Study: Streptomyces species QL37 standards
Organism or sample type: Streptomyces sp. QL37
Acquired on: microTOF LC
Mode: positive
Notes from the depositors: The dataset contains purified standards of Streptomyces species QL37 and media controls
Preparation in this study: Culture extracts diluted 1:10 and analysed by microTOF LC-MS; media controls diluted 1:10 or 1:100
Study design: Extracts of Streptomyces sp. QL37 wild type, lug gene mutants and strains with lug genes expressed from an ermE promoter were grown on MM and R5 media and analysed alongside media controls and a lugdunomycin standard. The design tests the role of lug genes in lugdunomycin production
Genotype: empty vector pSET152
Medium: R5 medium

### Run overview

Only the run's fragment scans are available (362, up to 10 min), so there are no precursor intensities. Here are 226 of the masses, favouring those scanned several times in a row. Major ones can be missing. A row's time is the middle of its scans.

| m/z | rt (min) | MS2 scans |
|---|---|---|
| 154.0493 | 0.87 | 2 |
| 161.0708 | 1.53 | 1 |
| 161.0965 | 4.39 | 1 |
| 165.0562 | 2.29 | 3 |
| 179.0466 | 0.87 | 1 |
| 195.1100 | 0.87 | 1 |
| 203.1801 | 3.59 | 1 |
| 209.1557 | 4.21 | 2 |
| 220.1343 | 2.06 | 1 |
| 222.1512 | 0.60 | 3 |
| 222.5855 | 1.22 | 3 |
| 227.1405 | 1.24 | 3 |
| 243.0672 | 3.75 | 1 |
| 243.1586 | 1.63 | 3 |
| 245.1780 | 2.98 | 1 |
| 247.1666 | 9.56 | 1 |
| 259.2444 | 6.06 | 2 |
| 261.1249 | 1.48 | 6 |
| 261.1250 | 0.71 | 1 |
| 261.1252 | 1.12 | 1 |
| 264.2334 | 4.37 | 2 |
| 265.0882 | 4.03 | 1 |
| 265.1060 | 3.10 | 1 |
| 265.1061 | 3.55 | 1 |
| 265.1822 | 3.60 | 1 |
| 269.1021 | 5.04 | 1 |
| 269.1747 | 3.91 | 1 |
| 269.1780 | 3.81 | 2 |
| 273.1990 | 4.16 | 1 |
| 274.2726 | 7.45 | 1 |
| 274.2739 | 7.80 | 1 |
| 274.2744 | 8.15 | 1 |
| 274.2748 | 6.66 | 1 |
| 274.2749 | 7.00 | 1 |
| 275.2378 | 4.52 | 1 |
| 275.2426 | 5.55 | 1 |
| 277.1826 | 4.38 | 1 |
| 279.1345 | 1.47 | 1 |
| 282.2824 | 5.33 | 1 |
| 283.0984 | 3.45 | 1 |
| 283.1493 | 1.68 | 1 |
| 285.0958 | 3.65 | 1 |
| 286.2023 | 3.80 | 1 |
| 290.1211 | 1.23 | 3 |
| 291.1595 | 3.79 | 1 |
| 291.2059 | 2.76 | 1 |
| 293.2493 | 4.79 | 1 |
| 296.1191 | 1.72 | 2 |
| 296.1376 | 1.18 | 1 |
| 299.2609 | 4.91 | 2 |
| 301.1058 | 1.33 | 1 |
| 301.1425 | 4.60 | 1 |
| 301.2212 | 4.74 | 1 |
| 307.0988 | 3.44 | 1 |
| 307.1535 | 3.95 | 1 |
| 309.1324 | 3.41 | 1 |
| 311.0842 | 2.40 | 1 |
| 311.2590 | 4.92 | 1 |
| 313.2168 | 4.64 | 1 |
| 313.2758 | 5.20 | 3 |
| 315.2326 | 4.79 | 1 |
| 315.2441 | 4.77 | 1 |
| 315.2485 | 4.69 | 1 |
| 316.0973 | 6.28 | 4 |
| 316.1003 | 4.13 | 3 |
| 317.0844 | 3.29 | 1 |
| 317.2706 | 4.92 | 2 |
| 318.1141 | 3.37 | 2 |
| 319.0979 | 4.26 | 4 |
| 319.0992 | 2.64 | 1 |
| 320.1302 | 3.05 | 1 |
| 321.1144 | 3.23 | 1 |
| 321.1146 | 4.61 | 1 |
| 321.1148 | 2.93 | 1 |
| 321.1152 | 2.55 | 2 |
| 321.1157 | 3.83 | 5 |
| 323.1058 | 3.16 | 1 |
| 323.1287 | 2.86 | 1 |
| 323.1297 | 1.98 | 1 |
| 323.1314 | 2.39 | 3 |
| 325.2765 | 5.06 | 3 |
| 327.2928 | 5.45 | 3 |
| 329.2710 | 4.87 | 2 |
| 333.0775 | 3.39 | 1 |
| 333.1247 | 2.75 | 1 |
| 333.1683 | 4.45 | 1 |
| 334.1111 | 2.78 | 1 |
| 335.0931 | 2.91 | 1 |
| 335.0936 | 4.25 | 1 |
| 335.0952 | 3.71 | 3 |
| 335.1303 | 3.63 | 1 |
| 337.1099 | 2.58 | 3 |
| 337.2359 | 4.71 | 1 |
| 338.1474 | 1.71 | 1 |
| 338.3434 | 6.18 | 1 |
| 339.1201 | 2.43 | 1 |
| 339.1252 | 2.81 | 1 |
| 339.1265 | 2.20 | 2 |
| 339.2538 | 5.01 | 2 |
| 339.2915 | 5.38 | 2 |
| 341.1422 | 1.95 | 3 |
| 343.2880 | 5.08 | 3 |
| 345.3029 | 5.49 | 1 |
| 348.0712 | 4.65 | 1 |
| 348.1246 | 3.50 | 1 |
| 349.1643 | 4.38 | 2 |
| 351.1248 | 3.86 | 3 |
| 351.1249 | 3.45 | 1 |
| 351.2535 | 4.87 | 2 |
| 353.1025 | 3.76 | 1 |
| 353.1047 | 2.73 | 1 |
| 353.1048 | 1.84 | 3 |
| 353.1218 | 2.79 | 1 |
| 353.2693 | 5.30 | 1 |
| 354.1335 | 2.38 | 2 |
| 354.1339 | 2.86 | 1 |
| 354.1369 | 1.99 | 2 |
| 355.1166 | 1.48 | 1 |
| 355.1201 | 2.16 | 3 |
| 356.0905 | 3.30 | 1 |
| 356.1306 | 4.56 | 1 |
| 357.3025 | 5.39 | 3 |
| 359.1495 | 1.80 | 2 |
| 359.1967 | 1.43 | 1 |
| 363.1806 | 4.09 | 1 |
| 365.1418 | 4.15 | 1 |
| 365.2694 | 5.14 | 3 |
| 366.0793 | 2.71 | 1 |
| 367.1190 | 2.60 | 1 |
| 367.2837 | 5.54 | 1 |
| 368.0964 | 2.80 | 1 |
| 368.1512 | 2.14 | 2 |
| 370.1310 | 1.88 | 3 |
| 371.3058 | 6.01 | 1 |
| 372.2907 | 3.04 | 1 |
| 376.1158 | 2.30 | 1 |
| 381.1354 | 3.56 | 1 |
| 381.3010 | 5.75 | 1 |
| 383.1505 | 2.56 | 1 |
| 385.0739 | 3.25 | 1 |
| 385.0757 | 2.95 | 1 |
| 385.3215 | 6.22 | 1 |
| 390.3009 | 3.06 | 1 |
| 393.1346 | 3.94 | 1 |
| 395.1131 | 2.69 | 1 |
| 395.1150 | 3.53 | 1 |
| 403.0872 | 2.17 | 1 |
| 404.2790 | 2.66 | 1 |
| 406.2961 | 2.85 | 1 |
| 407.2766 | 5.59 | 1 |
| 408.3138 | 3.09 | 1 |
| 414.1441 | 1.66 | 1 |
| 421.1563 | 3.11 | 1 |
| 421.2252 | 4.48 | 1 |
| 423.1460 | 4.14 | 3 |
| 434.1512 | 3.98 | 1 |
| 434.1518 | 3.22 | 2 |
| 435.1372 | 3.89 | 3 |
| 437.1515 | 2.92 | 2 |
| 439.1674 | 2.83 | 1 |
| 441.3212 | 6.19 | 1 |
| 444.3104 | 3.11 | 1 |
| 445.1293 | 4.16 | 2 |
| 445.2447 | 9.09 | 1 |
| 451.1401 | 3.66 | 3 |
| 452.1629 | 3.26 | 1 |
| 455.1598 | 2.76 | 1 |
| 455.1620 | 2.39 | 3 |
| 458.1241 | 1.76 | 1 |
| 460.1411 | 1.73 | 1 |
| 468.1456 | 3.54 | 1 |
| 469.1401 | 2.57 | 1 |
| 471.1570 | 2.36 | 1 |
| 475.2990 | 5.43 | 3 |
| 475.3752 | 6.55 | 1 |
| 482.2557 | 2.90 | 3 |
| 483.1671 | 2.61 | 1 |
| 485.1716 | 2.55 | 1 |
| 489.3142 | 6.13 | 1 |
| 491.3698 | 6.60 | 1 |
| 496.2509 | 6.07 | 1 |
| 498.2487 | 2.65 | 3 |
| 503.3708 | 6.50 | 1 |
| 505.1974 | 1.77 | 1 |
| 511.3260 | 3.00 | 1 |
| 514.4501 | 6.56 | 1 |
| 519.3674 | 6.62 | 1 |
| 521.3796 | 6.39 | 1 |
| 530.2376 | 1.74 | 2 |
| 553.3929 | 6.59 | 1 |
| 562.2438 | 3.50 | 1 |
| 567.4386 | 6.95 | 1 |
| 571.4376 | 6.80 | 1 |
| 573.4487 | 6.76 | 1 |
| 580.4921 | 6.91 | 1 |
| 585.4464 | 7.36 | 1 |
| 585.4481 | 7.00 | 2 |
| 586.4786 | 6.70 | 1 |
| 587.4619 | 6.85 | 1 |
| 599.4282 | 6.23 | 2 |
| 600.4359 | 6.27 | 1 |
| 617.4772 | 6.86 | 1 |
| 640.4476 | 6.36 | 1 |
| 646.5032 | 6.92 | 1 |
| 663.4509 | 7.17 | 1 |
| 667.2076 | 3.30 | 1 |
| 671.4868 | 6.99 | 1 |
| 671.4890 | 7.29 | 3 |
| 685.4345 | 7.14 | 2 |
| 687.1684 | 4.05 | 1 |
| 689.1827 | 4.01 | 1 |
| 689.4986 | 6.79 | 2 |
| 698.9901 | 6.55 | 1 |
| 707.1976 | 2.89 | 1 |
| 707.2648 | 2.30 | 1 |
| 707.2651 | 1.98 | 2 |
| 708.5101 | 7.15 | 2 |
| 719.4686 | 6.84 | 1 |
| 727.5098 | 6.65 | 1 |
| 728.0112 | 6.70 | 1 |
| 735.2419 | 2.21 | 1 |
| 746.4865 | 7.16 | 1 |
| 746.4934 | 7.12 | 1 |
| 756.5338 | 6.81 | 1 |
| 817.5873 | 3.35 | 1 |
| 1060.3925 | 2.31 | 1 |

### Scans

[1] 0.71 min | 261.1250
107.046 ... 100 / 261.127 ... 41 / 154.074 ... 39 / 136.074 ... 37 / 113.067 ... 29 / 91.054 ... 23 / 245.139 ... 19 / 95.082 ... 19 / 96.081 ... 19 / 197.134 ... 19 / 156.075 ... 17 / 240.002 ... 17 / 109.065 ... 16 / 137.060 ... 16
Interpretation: Likely cyclo(tyrosyl-prolyl), O=C1NC(Cc2ccc(O)cc2)C(=O)N2CCCC12 or a close isomer (C14H16N2O3, [M+H]+). Estimated probability 0.74.
Annotated peaks:
91.054 C7H7+ (loss of C7H10N2O3)
96.081 C6H10N+ (loss of C8H7NO3)
107.046 C2H7N2O3+ (loss of C12H10)
109.065 C7H9O+ (loss of C7H8N2O2)
136.074 C8H10NO+ (loss of C6H7NO2)
137.060 C8H9O2+ (loss of C6H8N2O)
Possible structures for C14H16N2O3 [M+H]+ (probability):
cyclo(tyrosyl-prolyl), O=C1NC(Cc2ccc(O)cc2)C(=O)N2CCCC12 36%
something else 64%

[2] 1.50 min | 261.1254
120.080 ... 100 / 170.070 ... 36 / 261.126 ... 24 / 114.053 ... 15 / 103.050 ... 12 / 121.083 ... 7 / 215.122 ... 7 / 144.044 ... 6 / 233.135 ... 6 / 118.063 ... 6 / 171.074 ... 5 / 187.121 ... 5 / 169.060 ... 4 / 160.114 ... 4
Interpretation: Level 3: C14H16N2O3 | [M+H]+ | cyclo(Phe-4-Hyp) or isomer | O=C1NC(Cc2ccccc2)C(=O)N2CC(O)CC12.
Annotated peaks:
103.050 C3H7N2O2+ (loss of C11H10O)
120.080 C8H10N+ (loss of C6H7NO3)
169.060 C7H9N2O3+ (loss of C7H8)
261.126 C14H17N2O3+ (precursor)

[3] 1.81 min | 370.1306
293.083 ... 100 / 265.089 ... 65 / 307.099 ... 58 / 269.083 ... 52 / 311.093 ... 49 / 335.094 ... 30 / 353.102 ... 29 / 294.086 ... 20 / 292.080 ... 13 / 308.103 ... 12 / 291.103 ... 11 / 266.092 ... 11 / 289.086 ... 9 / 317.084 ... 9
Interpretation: Likely formula C20H19NO6 ([M+H]+, ion C20H20NO6+). Estimated probability 0.90.
Annotated peaks:
265.089 C17H13O3+ (loss of C3H7NO3)
289.086 C19H13O3+
291.103 C19H15O3+ (loss of CH5NO3)
292.080 C14H14NO6+ (loss of C6H6)
293.083 C18H13O4+ (loss of C2H7NO2)
307.099 C19H15O4+ (loss of CH5NO2)
311.093 C18H15O5+ (loss of C2H5NO)
317.084 C20H13O4+ (loss of 2 H2O + NH3)
335.094 C20H15O5+ (loss of H2O + NH3)
353.102 C20H17O6+ (loss of NH3)

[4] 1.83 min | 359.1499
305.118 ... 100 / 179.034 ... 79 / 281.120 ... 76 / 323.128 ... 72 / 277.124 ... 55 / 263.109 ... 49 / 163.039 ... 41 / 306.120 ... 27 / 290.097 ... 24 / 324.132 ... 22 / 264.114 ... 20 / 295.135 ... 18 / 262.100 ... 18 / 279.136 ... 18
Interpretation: Likely formula C20H22O6 ([M+H]+, ion C20H23O6+). Estimated probability 0.96.
Annotated peaks:
163.039 C9H7O3+ (loss of C11H16O3)
179.034 C9H7O4+ (loss of C11H16O2)
263.109 C18H15O2+
277.124 C19H17O2+
279.136 C19H19O2+ (loss of CH4O4)
281.120 C18H17O3+ (loss of C2H6O3)
295.135 C19H19O3+ (loss of CH2O2 + H2O)
305.118 C20H17O3+ (loss of 3 H2O)
323.128 C20H19O4+ (loss of 2 H2O)
Possible structures for C20H22O6 [M+H]+ (probability):
COc1cccc2c1C(O)C1(O)C=CC3=C(C(=O)CC(C)(O)C3)C1C2O 32%
COc1cccc2c1C(O)C1(O)C=CC3=C(C(=O)CC(C)C3O)C1C2O 13%
something else 55%

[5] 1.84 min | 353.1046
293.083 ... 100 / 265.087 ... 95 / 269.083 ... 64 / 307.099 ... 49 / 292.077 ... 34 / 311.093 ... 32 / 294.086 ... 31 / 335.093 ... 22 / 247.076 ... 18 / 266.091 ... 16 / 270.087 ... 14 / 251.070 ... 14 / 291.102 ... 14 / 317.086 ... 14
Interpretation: Comes out with scan 3, and together they fit one molecule, C20H19NO6, as [M+H]+ there and [M+H-NH3]+ here. From this scan alone: [M+H]+ of C20H16O6; a weak lead is COc1cccc2c1C(=O)c1c(O)cc3c(c1C2=O)C(=O)CC(C)(O)C3 or something close to it. Estimated probability 0.56.
Annotated peaks:
247.076 C17H11O2+ (loss of C3H6O4)
251.070 C16H11O3+ (loss of C4H6O3)
265.087 C17H13O3+ (loss of C3H4O3)
269.083 C16H13O4+ (loss of C4H4O2)
291.102 C19H15O3+ (loss of CH2O3)
293.083 C18H13O4+ (loss of C2H4O2)
307.099 C19H15O4+ (loss of CH2O2)
311.093 C18H15O5+ (loss of C2H2O)
335.093 C20H15O5+ (loss of H2O)
Possible structures for C20H16O6 [M+H]+ (probability):
COc1cccc2c1C(=O)c1c(O)cc3c(c1C2=O)C(=O)CC(C)(O)C3 10%
something else 90%

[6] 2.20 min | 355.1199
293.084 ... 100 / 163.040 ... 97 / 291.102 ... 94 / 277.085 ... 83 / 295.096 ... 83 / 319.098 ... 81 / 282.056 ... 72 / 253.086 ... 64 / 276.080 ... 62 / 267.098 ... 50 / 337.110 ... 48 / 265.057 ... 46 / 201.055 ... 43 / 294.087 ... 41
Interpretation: Likely formula C20H18O6 ([M+H]+, ion C20H19O6+). Estimated probability 0.81.
Annotated peaks:
163.040 C9H7O3+ (loss of C11H12O3)
201.055 C12H9O3+ (loss of C8H10O3)
253.086 C16H13O3+ (loss of C4H6O3)
267.098 C17H15O3+ (loss of C3H4O3)
277.085 C18H13O3+ (loss of C2H6O3)
291.102 C19H15O3+ (loss of CH2O2 + H2O)
295.096 C18H15O4+ (loss of C2H4O2)
319.098 C20H15O4+ (loss of 2 H2O)
337.110 C20H17O5+ (loss of H2O)

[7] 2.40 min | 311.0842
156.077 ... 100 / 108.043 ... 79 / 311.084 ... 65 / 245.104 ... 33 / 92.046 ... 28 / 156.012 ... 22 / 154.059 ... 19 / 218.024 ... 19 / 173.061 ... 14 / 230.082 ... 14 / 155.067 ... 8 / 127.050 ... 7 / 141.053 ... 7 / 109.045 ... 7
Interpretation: [M+H]+ of C12H14N4O4S, probably Sulfadimethoxine, COc1cc(NS(=O)(=O)c2ccc(N)cc2)nc(OC)n1. Estimated probability 0.77. Class: Benzene and substituted derivatives.
Annotated peaks:
127.050 C5H7N2O2+ (loss of C7H8N2O2S)
154.059 C6H8N3O2+ (piece *Nc1cc(OC)nc(OC)n1)
156.012 C6H6NO2S+ (piece *S(=O)(=O)c1ccc(N)cc1)
156.077 C6H10N3O2+ (piece *Nc1cc(OC)nc(OC)n1)
218.024 C6H8N3O4S+ (piece *S(=O)(=O)Nc1cc(OC)nc(OC)n1)
245.104 C12H13N4O2+ (loss of H2O2S)
311.084 C12H15N4O4S+ (precursor)
Possible structures for C12H14N4O4S [M+H]+ (probability):
Sulfadimethoxine, COc1cc(NS(=O)(=O)c2ccc(N)cc2)nc(OC)n1 77%
sulphamoprine, COc1cc(OC)nc(NS(=O)(=O)c2ccc(N)cc2)n1 9%
Sulfadoxine, COc1ncnc(NS(=O)(=O)c2ccc(N)cc2)c1OC 5%
something else 9%

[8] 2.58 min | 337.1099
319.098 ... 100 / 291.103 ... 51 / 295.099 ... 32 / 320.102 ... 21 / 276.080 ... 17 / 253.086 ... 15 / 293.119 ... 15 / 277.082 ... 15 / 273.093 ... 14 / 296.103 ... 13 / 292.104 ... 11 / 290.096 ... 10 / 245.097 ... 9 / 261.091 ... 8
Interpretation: Formula C20H16O5, ion [M+H]+. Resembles 3-hydroxy-8-methoxy-3-methyl-2,4-dihydrobenzo[a]anthracene-1,7,12-trione (COc1cccc2c1C(=O)c1ccc3c(c1C2=O)C(=O)CC(C)(O)C3) but not peak for peak; possibly an isomer. (Phenylpropanoids and polyketides > Angucyclines).
Annotated peaks:
245.097 C18H13O+ (loss of C2H4O4)
253.086 C16H13O3+ (loss of C4H4O2)
261.091 C18H13O2+ (loss of C2H4O3)
273.093 C19H13O2+ (loss of CH2O2 + H2O)
291.103 C19H15O3+ (loss of CH2O2)
293.119 C19H17O3+ (loss of CO2)
295.099 C18H15O4+ (loss of C2H2O)
319.098 C20H15O4+ (loss of H2O)

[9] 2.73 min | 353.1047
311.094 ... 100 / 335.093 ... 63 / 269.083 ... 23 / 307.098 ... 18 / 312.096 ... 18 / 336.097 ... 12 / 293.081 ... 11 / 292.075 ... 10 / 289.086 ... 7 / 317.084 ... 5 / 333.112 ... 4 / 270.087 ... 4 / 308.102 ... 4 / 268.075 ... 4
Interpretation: C20H16O6, seen as [M+H]+. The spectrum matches 3,6-dihydroxy-8-methoxy-3-methyl-2,4-dihydrobenzo[a]anthracene-1,7,12-trione, COc1cccc2c1C(=O)c1c(O)cc3c(c1C2=O)C(=O)CC(C)(O)C3 (MSI level 2). Belongs to Angucyclines.
Annotated peaks:
269.083 C16H13O4+ (loss of C4H4O2)
289.086 C19H13O3+ (loss of CH2O2 + H2O)
293.081 C18H13O4+ (loss of C2H4O2)
307.098 C19H15O4+ (loss of CH2O2)
311.094 C18H15O5+ (loss of C2H2O)
317.084 C20H13O4+ (loss of 2 H2O)
335.093 C20H15O5+ (loss of H2O)

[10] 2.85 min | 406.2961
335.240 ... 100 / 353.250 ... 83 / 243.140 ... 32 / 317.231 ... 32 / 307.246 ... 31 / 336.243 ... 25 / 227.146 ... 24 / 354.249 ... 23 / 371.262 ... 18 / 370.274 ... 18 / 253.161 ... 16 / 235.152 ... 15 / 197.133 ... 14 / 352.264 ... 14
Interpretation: Tentatively CC(CCC(N)=O)C1CCC2C3C(O)CC4CC(O)CCC4(C)C3CC(=O)C12C (C24H39NO4, [M+H]+). Estimated probability 0.51.
Annotated peaks:
197.133 C15H17+
335.240 C24H31O+
352.264 C24H34NO+ (loss of 3 H2O)
353.250 C24H33O2+ (loss of 2 H2O + NH3)
370.274 C24H36NO2+ (loss of 2 H2O)
371.262 C24H35O3+ (loss of H2O + NH3)
Possible structures for C24H39NO4 [M+H]+ (probability):
CC(CCC(N)=O)C1CCC2C3C(O)CC4CC(O)CCC4(C)C3CC(=O)C12C 51%
something else 49%

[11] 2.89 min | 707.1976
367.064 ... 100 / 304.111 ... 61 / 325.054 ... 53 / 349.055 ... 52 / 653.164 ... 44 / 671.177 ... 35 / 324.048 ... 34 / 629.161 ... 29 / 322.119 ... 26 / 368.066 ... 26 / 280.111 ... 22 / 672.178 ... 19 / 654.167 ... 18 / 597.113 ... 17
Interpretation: Tentatively Thioangucycline C, COc1cccc2c1C(=O)c1c(Sc3cc4c(c5c3C(O)c3c(OC)cccc3C5O)C(=O)CC(C)(O)C4)cc3c(c1C2=O)C(=O)CC(C)(O)C3 (C40H34O10S, [M+H]+). Estimated probability 0.57.
Annotated peaks:
629.161 C38H29O7S+ (loss of C2H6O3)
653.164 C40H29O7S+ (loss of 3 H2O)
671.177 C40H31O8S+ (loss of 2 H2O)
Possible structures for C40H34O10S [M+H]+ (probability):
Thioangucycline C, COc1cccc2c1C(=O)c1c(Sc3cc4c(c5c3C(O)c3c(OC)cccc3C5O)C(=O)CC(C)(O)C4)cc3c(c1C2=O)C(=O)CC(C)(O)C3 57%
something else 43%

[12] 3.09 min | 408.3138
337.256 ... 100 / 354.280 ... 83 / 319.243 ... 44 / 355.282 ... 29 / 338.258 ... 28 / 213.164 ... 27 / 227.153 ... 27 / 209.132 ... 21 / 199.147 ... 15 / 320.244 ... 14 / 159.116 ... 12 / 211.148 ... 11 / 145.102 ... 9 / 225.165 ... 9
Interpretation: [M+H]+ of C24H41NO4; a weak lead is CC(CCC(N)=O)C1CCC2C3C(O)CC4CC(O)CCC4(C)C3CC(O)C12C or something close to it. Estimated probability 0.52. Class: Steroids and steroid derivatives.
Annotated peaks:
145.102 C11H13+
159.116 C12H15+
199.147 C15H19+
209.132 C16H17+
211.148 C16H19+
213.164 C16H21+
319.243 C24H31+
337.256 C24H33O+
354.280 C24H36NO+ (loss of 3 H2O)
Possible structures for C24H41NO4 [M+H]+ (probability):
CC(CCC(N)=O)C1CCC2C3C(O)CC4CC(O)CCC4(C)C3CC(O)C12C 41%
CC(CCC(=O)O)C1CCC2C3C(O)CC4CC(N)CCC4(C)C3CC(O)C12C 7%
something else 52%

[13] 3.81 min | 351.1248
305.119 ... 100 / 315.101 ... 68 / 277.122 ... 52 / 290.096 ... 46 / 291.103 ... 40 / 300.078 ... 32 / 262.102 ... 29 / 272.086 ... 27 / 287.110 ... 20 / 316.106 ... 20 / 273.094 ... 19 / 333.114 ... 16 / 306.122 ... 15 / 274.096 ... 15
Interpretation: Likely formula C21H18O5 ([M+H]+, ion C21H19O5+). Estimated probability 0.86.
Annotated peaks:
273.094 C19H13O2+ (loss of C2H6O3)
277.122 C19H17O2+ (loss of C2H2O3)
287.110 C20H15O2+ (loss of CH2O2 + H2O)
291.103 C19H15O3+ (loss of C2H4O2)
305.119 C20H17O3+ (loss of CH2O2)
315.101 C21H15O3+ (loss of 2 H2O)
333.114 C21H17O4+ (loss of H2O)

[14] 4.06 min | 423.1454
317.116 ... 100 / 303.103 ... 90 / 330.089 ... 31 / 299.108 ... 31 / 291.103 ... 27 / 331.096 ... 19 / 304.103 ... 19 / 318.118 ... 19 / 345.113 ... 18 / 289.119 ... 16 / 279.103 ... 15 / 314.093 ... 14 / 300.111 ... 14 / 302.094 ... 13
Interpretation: Likely formula C24H22O7 ([M+H]+, ion C24H23O7+). Estimated probability 0.92.
Annotated peaks:
279.103 C18H15O3+ (loss of C6H8O4)
289.119 C20H17O2+ (loss of C4H6O5)
291.103 C19H15O3+ (loss of C5H8O4)
299.108 C21H15O2+ (loss of C3H8O5)
303.103 C20H15O3+ (loss of C4H8O4)
317.116 C21H17O3+ (loss of C3H6O4)
331.096 C21H15O4+ (loss of C3H8O3)
345.113 C22H17O4+ (loss of C2H6O3)

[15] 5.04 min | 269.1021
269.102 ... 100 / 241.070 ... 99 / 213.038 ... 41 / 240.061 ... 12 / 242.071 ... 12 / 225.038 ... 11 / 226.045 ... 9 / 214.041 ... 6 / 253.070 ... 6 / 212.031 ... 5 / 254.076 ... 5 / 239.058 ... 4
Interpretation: 2,4-Diethyl-thioxanthen-9-one, CCc1cc(CC)c2sc3ccccc3c(=O)c2c1; C17H16OS, [M+H]+. No standard was run. Estimated probability 0.95. Class: Benzothiophenes.
Annotated peaks:
213.038 C13H9OS+ (loss of C4H8)
225.038 C14H9OS+ (loss of C3H8)
241.070 C15H13OS+ (loss of C2H4)
253.070 C16H13OS+ (loss of CH4)
269.102 C17H17OS+ (precursor)
Possible structures for C17H16OS [M+H]+ (probability):
2,4-Diethyl-thioxanthen-9-one, CCc1cc(CC)c2sc3ccccc3c(=O)c2c1 95%
something else 5%

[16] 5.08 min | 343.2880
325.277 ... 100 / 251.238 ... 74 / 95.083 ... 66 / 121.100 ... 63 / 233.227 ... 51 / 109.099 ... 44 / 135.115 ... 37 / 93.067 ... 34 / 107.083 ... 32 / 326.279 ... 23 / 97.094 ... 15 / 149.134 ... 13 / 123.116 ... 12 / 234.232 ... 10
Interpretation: [M+H]+ of MG 17:1, C20H38O4. Estimated probability 0.93.
Annotated peaks:
109.099 C8H13+
121.100 C9H13+
123.116 C9H15+
135.115 C10H15+
149.134 C11H17+
233.227 C17H29+
251.238 C17H31O+ (loss of C3H8O3)
325.277 C20H37O3+ (loss of H2O)

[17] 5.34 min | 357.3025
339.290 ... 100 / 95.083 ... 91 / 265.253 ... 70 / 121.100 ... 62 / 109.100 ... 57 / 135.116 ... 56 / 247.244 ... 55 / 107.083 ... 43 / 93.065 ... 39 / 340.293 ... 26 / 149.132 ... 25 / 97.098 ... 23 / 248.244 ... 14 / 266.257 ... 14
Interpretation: Likely formula C21H40O4 ([M+H]+, ion C21H41O4+). Estimated probability 0.94. Class: Glycerolipids.
Annotated peaks:
109.100 C8H13+
121.100 C9H13+
135.116 C10H15+
149.132 C11H17+
247.244 C18H31+
265.253 C18H33O+ (loss of C3H8O3)
339.290 C21H39O3+ (loss of H2O)

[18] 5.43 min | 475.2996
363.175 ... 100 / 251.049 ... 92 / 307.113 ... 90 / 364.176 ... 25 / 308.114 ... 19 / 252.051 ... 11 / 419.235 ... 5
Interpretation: Likely formula C28H43O4P ([M+H]+, ion C28H44O4P+). Estimated probability 0.90.
Annotated peaks:
307.113 C16H20O4P+ (loss of C12H24)
363.175 C20H28O4P+ (loss of C8H16)
419.235 C24H36O4P+ (loss of C4H8)

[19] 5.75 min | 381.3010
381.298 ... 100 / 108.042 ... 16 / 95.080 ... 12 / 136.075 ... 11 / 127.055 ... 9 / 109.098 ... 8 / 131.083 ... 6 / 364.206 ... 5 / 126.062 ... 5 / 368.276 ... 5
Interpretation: A weak lead: MG 18:0, C21H42O4, [M+Na]+. Another ion of the same compound would help confirm this. Estimated probability 0.58.

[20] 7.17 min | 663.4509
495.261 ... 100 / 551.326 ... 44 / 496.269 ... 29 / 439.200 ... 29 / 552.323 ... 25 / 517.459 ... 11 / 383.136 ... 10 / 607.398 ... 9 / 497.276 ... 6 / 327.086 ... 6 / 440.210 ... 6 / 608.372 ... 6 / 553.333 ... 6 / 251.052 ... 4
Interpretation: [M+H]+ of C42H63O4P, probably Tris(2,4-di-tert-butylphenyl)phosphate, CC(C)(C)c1ccc(OP(=O)(Oc2ccc(C(C)(C)C)cc2C(C)(C)C)Oc2ccc(C(C)(C)C)cc2C(C)(C)C)c(C(C)(C)C)c1. Estimated probability 0.82. Class: Organic phosphoric acids and derivatives.
Annotated peaks:
439.200 C26H32O4P+
495.261 C30H40O4P+ (loss of C12H24)
497.276 C30H42O4P+ (loss of C12H22)
551.326 C34H48O4P+ (loss of C8H16)
Possible structures for C42H63O4P [M+H]+ (probability):
Tris(2,4-di-tert-butylphenyl)phosphate, CC(C)(C)c1ccc(OP(=O)(Oc2ccc(C(C)(C)C)cc2C(C)(C)C)Oc2ccc(C(C)(C)C)cc2C(C)(C)C)c(C(C)(C)C)c1 82%
something else 18%

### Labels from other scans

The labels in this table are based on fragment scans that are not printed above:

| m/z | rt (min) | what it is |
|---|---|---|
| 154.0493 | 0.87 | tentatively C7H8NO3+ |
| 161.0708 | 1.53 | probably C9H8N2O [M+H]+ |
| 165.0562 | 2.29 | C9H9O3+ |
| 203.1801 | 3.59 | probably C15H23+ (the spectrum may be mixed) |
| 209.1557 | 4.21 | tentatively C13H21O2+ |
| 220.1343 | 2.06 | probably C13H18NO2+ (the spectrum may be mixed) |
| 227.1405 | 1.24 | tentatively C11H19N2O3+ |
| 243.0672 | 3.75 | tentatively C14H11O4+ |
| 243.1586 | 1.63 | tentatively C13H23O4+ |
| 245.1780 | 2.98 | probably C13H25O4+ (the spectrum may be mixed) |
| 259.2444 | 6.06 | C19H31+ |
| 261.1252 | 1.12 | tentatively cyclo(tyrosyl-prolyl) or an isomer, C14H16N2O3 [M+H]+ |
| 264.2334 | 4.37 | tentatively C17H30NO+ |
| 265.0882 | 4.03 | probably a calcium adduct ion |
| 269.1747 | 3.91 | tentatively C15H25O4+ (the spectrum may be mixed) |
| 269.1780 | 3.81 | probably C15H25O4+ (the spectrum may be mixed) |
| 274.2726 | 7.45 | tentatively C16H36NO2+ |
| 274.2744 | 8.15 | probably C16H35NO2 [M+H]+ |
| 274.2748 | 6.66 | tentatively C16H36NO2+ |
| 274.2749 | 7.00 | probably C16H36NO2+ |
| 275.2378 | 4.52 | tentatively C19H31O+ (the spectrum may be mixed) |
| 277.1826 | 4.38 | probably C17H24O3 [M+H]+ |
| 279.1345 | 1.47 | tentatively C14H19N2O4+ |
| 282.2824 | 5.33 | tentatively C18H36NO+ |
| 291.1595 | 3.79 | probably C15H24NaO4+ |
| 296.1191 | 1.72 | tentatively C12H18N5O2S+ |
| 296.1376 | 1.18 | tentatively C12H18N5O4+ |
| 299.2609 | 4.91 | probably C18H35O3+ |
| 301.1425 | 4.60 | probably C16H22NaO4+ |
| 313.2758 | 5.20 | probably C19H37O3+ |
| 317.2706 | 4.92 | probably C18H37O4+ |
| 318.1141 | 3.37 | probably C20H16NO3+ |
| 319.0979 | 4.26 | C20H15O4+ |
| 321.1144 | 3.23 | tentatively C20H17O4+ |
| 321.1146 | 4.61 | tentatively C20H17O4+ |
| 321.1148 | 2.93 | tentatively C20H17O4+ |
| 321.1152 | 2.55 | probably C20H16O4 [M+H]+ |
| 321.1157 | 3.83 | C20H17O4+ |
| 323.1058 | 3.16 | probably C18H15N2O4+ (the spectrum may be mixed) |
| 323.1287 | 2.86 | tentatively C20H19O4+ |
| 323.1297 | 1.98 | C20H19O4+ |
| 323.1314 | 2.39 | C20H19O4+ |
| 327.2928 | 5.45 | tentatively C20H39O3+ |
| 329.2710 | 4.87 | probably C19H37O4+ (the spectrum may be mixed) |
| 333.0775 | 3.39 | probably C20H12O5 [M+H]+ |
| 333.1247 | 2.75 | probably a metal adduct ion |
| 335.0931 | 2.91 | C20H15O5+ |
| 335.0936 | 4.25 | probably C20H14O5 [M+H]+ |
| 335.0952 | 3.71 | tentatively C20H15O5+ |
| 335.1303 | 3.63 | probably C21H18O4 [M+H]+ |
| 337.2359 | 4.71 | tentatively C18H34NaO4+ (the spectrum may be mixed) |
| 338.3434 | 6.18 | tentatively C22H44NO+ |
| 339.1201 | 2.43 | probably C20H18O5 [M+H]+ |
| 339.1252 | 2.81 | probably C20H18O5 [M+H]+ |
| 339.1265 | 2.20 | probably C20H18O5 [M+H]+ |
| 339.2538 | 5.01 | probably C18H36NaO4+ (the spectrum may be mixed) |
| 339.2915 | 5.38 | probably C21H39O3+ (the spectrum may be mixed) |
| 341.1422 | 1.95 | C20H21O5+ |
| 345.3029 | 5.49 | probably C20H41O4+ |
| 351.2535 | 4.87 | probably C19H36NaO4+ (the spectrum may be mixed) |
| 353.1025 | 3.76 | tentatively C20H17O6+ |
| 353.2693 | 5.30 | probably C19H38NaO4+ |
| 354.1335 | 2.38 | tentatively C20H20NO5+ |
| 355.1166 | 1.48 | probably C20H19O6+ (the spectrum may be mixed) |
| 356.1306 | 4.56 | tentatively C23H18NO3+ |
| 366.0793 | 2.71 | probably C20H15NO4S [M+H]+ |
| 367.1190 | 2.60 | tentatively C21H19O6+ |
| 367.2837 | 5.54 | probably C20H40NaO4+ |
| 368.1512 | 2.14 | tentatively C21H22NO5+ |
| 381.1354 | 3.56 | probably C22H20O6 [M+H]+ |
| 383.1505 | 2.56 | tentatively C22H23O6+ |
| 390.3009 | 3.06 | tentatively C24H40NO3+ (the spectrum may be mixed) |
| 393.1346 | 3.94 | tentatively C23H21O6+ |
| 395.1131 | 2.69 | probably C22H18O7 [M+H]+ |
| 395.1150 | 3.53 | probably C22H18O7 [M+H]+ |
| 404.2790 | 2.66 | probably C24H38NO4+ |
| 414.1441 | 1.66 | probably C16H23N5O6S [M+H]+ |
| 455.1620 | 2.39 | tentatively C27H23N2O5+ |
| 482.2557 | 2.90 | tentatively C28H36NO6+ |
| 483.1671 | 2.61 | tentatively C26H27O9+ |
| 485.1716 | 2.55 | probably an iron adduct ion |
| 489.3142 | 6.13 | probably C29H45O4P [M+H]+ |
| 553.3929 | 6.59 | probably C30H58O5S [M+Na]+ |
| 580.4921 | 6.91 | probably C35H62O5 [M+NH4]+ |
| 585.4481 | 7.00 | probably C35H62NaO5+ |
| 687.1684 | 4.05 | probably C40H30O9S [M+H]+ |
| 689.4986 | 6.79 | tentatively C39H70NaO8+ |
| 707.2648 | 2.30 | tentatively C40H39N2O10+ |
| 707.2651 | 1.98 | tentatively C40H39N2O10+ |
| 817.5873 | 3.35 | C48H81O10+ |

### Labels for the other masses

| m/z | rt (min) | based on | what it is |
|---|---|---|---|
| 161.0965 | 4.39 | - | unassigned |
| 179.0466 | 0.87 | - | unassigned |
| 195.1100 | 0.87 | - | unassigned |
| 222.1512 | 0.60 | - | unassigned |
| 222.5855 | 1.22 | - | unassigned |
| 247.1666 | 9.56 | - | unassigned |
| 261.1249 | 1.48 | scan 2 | tentatively cyclo(Phe-4-Hyp) or an isomer, C14H16N2O3 [M+H]+ |
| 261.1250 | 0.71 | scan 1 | likely cyclo(tyrosyl-prolyl) or an isomer, C14H16N2O3 [M+H]+ |
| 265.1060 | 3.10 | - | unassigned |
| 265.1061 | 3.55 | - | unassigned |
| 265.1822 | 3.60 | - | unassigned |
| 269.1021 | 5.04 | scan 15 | 2,4-Diethyl-thioxanthen-9-one, C17H16OS [M+H]+, usually a lab contaminant |
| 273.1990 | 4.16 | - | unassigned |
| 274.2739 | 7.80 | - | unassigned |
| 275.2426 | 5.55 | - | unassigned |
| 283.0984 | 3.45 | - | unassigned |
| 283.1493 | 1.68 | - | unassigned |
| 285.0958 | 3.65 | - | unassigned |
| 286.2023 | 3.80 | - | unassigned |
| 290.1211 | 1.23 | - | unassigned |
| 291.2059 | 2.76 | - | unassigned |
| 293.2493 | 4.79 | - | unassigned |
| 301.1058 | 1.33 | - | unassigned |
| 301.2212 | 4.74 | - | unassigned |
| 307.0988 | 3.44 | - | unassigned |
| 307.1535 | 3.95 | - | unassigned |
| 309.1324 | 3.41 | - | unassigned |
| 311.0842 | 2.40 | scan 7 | likely Sulfadimethoxine, C12H14N4O4S [M+H]+, often an added standard |
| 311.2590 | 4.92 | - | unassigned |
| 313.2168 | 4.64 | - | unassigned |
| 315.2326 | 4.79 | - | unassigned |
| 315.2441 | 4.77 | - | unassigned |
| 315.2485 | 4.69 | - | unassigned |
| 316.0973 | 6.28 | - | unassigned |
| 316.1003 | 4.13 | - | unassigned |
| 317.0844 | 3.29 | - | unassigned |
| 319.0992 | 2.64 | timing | probably [M+H-H2O]+ of the molecule that gives 337.1099 (C20H16O5) |
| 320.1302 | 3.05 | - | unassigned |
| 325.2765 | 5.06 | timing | probably [M+H-H2O]+ of the molecule that gives 343.2880 (MG 17:1) |
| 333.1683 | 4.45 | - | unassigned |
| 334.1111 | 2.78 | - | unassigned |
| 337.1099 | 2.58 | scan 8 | tentatively 3-hydroxy-8-methoxy-3-methyl-2,4-dihydrobenzo[a]anthracene-1,7,12-trione or an isomer, C20H16O5 [M+H]+ |
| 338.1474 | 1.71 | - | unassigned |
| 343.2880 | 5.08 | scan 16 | MG 17:1, C20H38O4 [M+H]+ |
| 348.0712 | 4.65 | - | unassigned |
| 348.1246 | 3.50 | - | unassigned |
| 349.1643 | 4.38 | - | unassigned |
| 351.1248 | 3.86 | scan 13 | probably C21H18O5 [M+H]+ |
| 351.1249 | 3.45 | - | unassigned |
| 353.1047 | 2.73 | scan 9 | putatively 3,6-dihydroxy-8-methoxy-3-methyl-2,4-dihydrobenzo[a]anthracene-1,7,12-trione, C20H16O6 [M+H]+ |
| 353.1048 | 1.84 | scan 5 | tentatively COc1cccc2c1C(=O)c1c(O)cc3c(c1C2=O)C(=O)CC(C)(O)C3 or an isomer, C20H16O6 [M+H]+ |
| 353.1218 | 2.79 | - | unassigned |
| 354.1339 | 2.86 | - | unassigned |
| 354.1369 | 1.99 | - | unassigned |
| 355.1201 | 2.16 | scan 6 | probably C20H18O6 [M+H]+ |
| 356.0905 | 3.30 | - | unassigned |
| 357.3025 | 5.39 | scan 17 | probably C21H40O4 [M+H]+ |
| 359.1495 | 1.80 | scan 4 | probably C20H22O6 [M+H]+ |
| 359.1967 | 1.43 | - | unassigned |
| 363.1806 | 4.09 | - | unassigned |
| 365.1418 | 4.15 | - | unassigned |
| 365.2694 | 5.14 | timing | probably [M+Na]+ of the molecule that gives 343.2880 (MG 17:1) |
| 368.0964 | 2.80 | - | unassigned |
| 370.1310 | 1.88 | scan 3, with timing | probably [M+NH4]+ of the molecule that gives 353.1048 (C20H16O6) |
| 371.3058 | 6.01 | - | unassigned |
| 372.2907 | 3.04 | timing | probably [M+H-2H2O]+ of the molecule that gives 408.3138 (C24H41NO4) |
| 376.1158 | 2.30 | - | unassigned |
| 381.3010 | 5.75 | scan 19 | tentatively MG 18:0, C21H42O4 [M+Na]+ |
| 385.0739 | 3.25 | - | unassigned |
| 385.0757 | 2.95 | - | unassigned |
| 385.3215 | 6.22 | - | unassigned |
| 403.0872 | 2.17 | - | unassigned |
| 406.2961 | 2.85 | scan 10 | tentatively CC(CCC(N)=O)C1CCC2C3C(O)CC4CC(O)CCC4(C)C3CC(=O)C12C, C24H39NO4 [M+H]+ |
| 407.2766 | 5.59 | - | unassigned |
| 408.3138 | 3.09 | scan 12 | tentatively CC(CCC(N)=O)C1CCC2C3C(O)CC4CC(O)CCC4(C)C3CC(O)C12C or an isomer, C24H41NO4 [M+H]+ |
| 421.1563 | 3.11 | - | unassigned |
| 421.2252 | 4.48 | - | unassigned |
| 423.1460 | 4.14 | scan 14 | probably C24H22O7 [M+H]+ |
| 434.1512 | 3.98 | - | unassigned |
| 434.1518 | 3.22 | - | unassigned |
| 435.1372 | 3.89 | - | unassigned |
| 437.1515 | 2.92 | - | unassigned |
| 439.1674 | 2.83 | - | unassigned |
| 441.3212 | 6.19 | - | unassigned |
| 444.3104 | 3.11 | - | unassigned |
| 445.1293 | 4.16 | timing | probably [M+Na]+ of the molecule that gives 423.1460 (C24H22O7) |
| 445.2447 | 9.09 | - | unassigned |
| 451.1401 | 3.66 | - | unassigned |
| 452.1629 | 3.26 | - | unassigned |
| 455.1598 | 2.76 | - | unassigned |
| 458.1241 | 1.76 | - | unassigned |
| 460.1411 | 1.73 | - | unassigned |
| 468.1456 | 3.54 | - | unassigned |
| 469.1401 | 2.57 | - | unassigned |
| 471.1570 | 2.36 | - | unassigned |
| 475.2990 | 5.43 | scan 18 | probably C28H43O4P [M+H]+ |
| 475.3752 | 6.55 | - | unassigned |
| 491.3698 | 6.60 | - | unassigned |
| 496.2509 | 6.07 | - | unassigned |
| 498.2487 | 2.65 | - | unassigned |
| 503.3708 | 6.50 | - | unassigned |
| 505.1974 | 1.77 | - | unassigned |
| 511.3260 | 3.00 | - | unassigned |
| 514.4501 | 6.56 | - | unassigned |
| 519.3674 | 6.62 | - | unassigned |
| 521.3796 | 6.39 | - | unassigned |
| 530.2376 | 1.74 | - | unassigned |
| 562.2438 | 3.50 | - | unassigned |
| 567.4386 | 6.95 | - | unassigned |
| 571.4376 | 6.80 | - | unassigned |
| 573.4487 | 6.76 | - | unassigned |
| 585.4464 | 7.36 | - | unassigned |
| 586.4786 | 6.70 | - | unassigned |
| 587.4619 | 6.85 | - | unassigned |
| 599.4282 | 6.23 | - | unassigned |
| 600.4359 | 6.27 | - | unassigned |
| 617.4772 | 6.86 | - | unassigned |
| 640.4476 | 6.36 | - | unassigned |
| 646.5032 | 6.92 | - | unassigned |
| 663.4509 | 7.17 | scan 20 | likely Tris(2,4-di-tert-butylphenyl)phosphate, C42H63O4P [M+H]+, usually a lab contaminant |
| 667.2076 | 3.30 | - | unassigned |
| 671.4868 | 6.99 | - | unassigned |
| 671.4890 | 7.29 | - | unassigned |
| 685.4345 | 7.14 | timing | probably [M+Na]+ of the molecule that gives 663.4509 (likely Tris(2,4-di-tert-butylphenyl)phosphate), usually a lab contaminant |
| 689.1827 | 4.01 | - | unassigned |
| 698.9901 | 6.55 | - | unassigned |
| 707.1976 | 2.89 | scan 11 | tentatively Thioangucycline C, C40H34O10S [M+H]+ |
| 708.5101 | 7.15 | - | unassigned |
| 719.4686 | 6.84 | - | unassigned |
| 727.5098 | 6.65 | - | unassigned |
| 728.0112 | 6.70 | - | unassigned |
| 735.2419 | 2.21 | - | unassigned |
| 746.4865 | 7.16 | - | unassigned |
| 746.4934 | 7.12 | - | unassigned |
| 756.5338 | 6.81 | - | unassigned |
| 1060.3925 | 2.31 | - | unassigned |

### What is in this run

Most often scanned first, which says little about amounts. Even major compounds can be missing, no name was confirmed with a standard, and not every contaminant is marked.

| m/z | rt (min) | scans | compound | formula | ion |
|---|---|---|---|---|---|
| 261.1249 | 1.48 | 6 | tentatively cyclo(Phe-4-Hyp) or an isomer | C14H16N2O3 | [M+H]+ |
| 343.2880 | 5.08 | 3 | MG 17:1 | C20H38O4 | [M+H]+ |
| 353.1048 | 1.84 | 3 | tentatively COc1cccc2c1C(=O)c1c(O)cc3c(c1C2=O)C(=O)CC(C)(O)C3 or an isomer | C20H16O6 | [M+H]+ |
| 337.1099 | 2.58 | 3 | tentatively 3-hydroxy-8-methoxy-3-methyl-2,4-dihydrobenzo[a]anthracene-1,7,12-trione or an isomer | C20H16O5 | [M+H]+ |
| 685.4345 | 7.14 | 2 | likely Tris(2,4-di-tert-butylphenyl)phosphate, usually a lab contaminant | C42H63O4P | probably [M+Na]+ |
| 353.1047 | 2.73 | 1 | putatively 3,6-dihydroxy-8-methoxy-3-methyl-2,4-dihydrobenzo[a]anthracene-1,7,12-trione | C20H16O6 | [M+H]+ |
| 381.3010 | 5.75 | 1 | tentatively MG 18:0 | C21H42O4 | [M+Na]+ |
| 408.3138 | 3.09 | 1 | tentatively CC(CCC(N)=O)C1CCC2C3C(O)CC4CC(O)CCC4(C)C3CC(O)C12C or an isomer | C24H41NO4 | [M+H]+ |
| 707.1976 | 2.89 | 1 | tentatively Thioangucycline C | C40H34O10S | [M+H]+ |
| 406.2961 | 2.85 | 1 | tentatively CC(CCC(N)=O)C1CCC2C3C(O)CC4CC(O)CCC4(C)C3CC(=O)C12C | C24H39NO4 | [M+H]+ |
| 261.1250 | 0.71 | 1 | likely cyclo(tyrosyl-prolyl) or an isomer | C14H16N2O3 | [M+H]+ |
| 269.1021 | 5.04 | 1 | 2,4-Diethyl-thioxanthen-9-one, usually a lab contaminant | C17H16OS | [M+H]+ |
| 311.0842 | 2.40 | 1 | likely Sulfadimethoxine, often an added standard | C12H14N4O4S | [M+H]+ |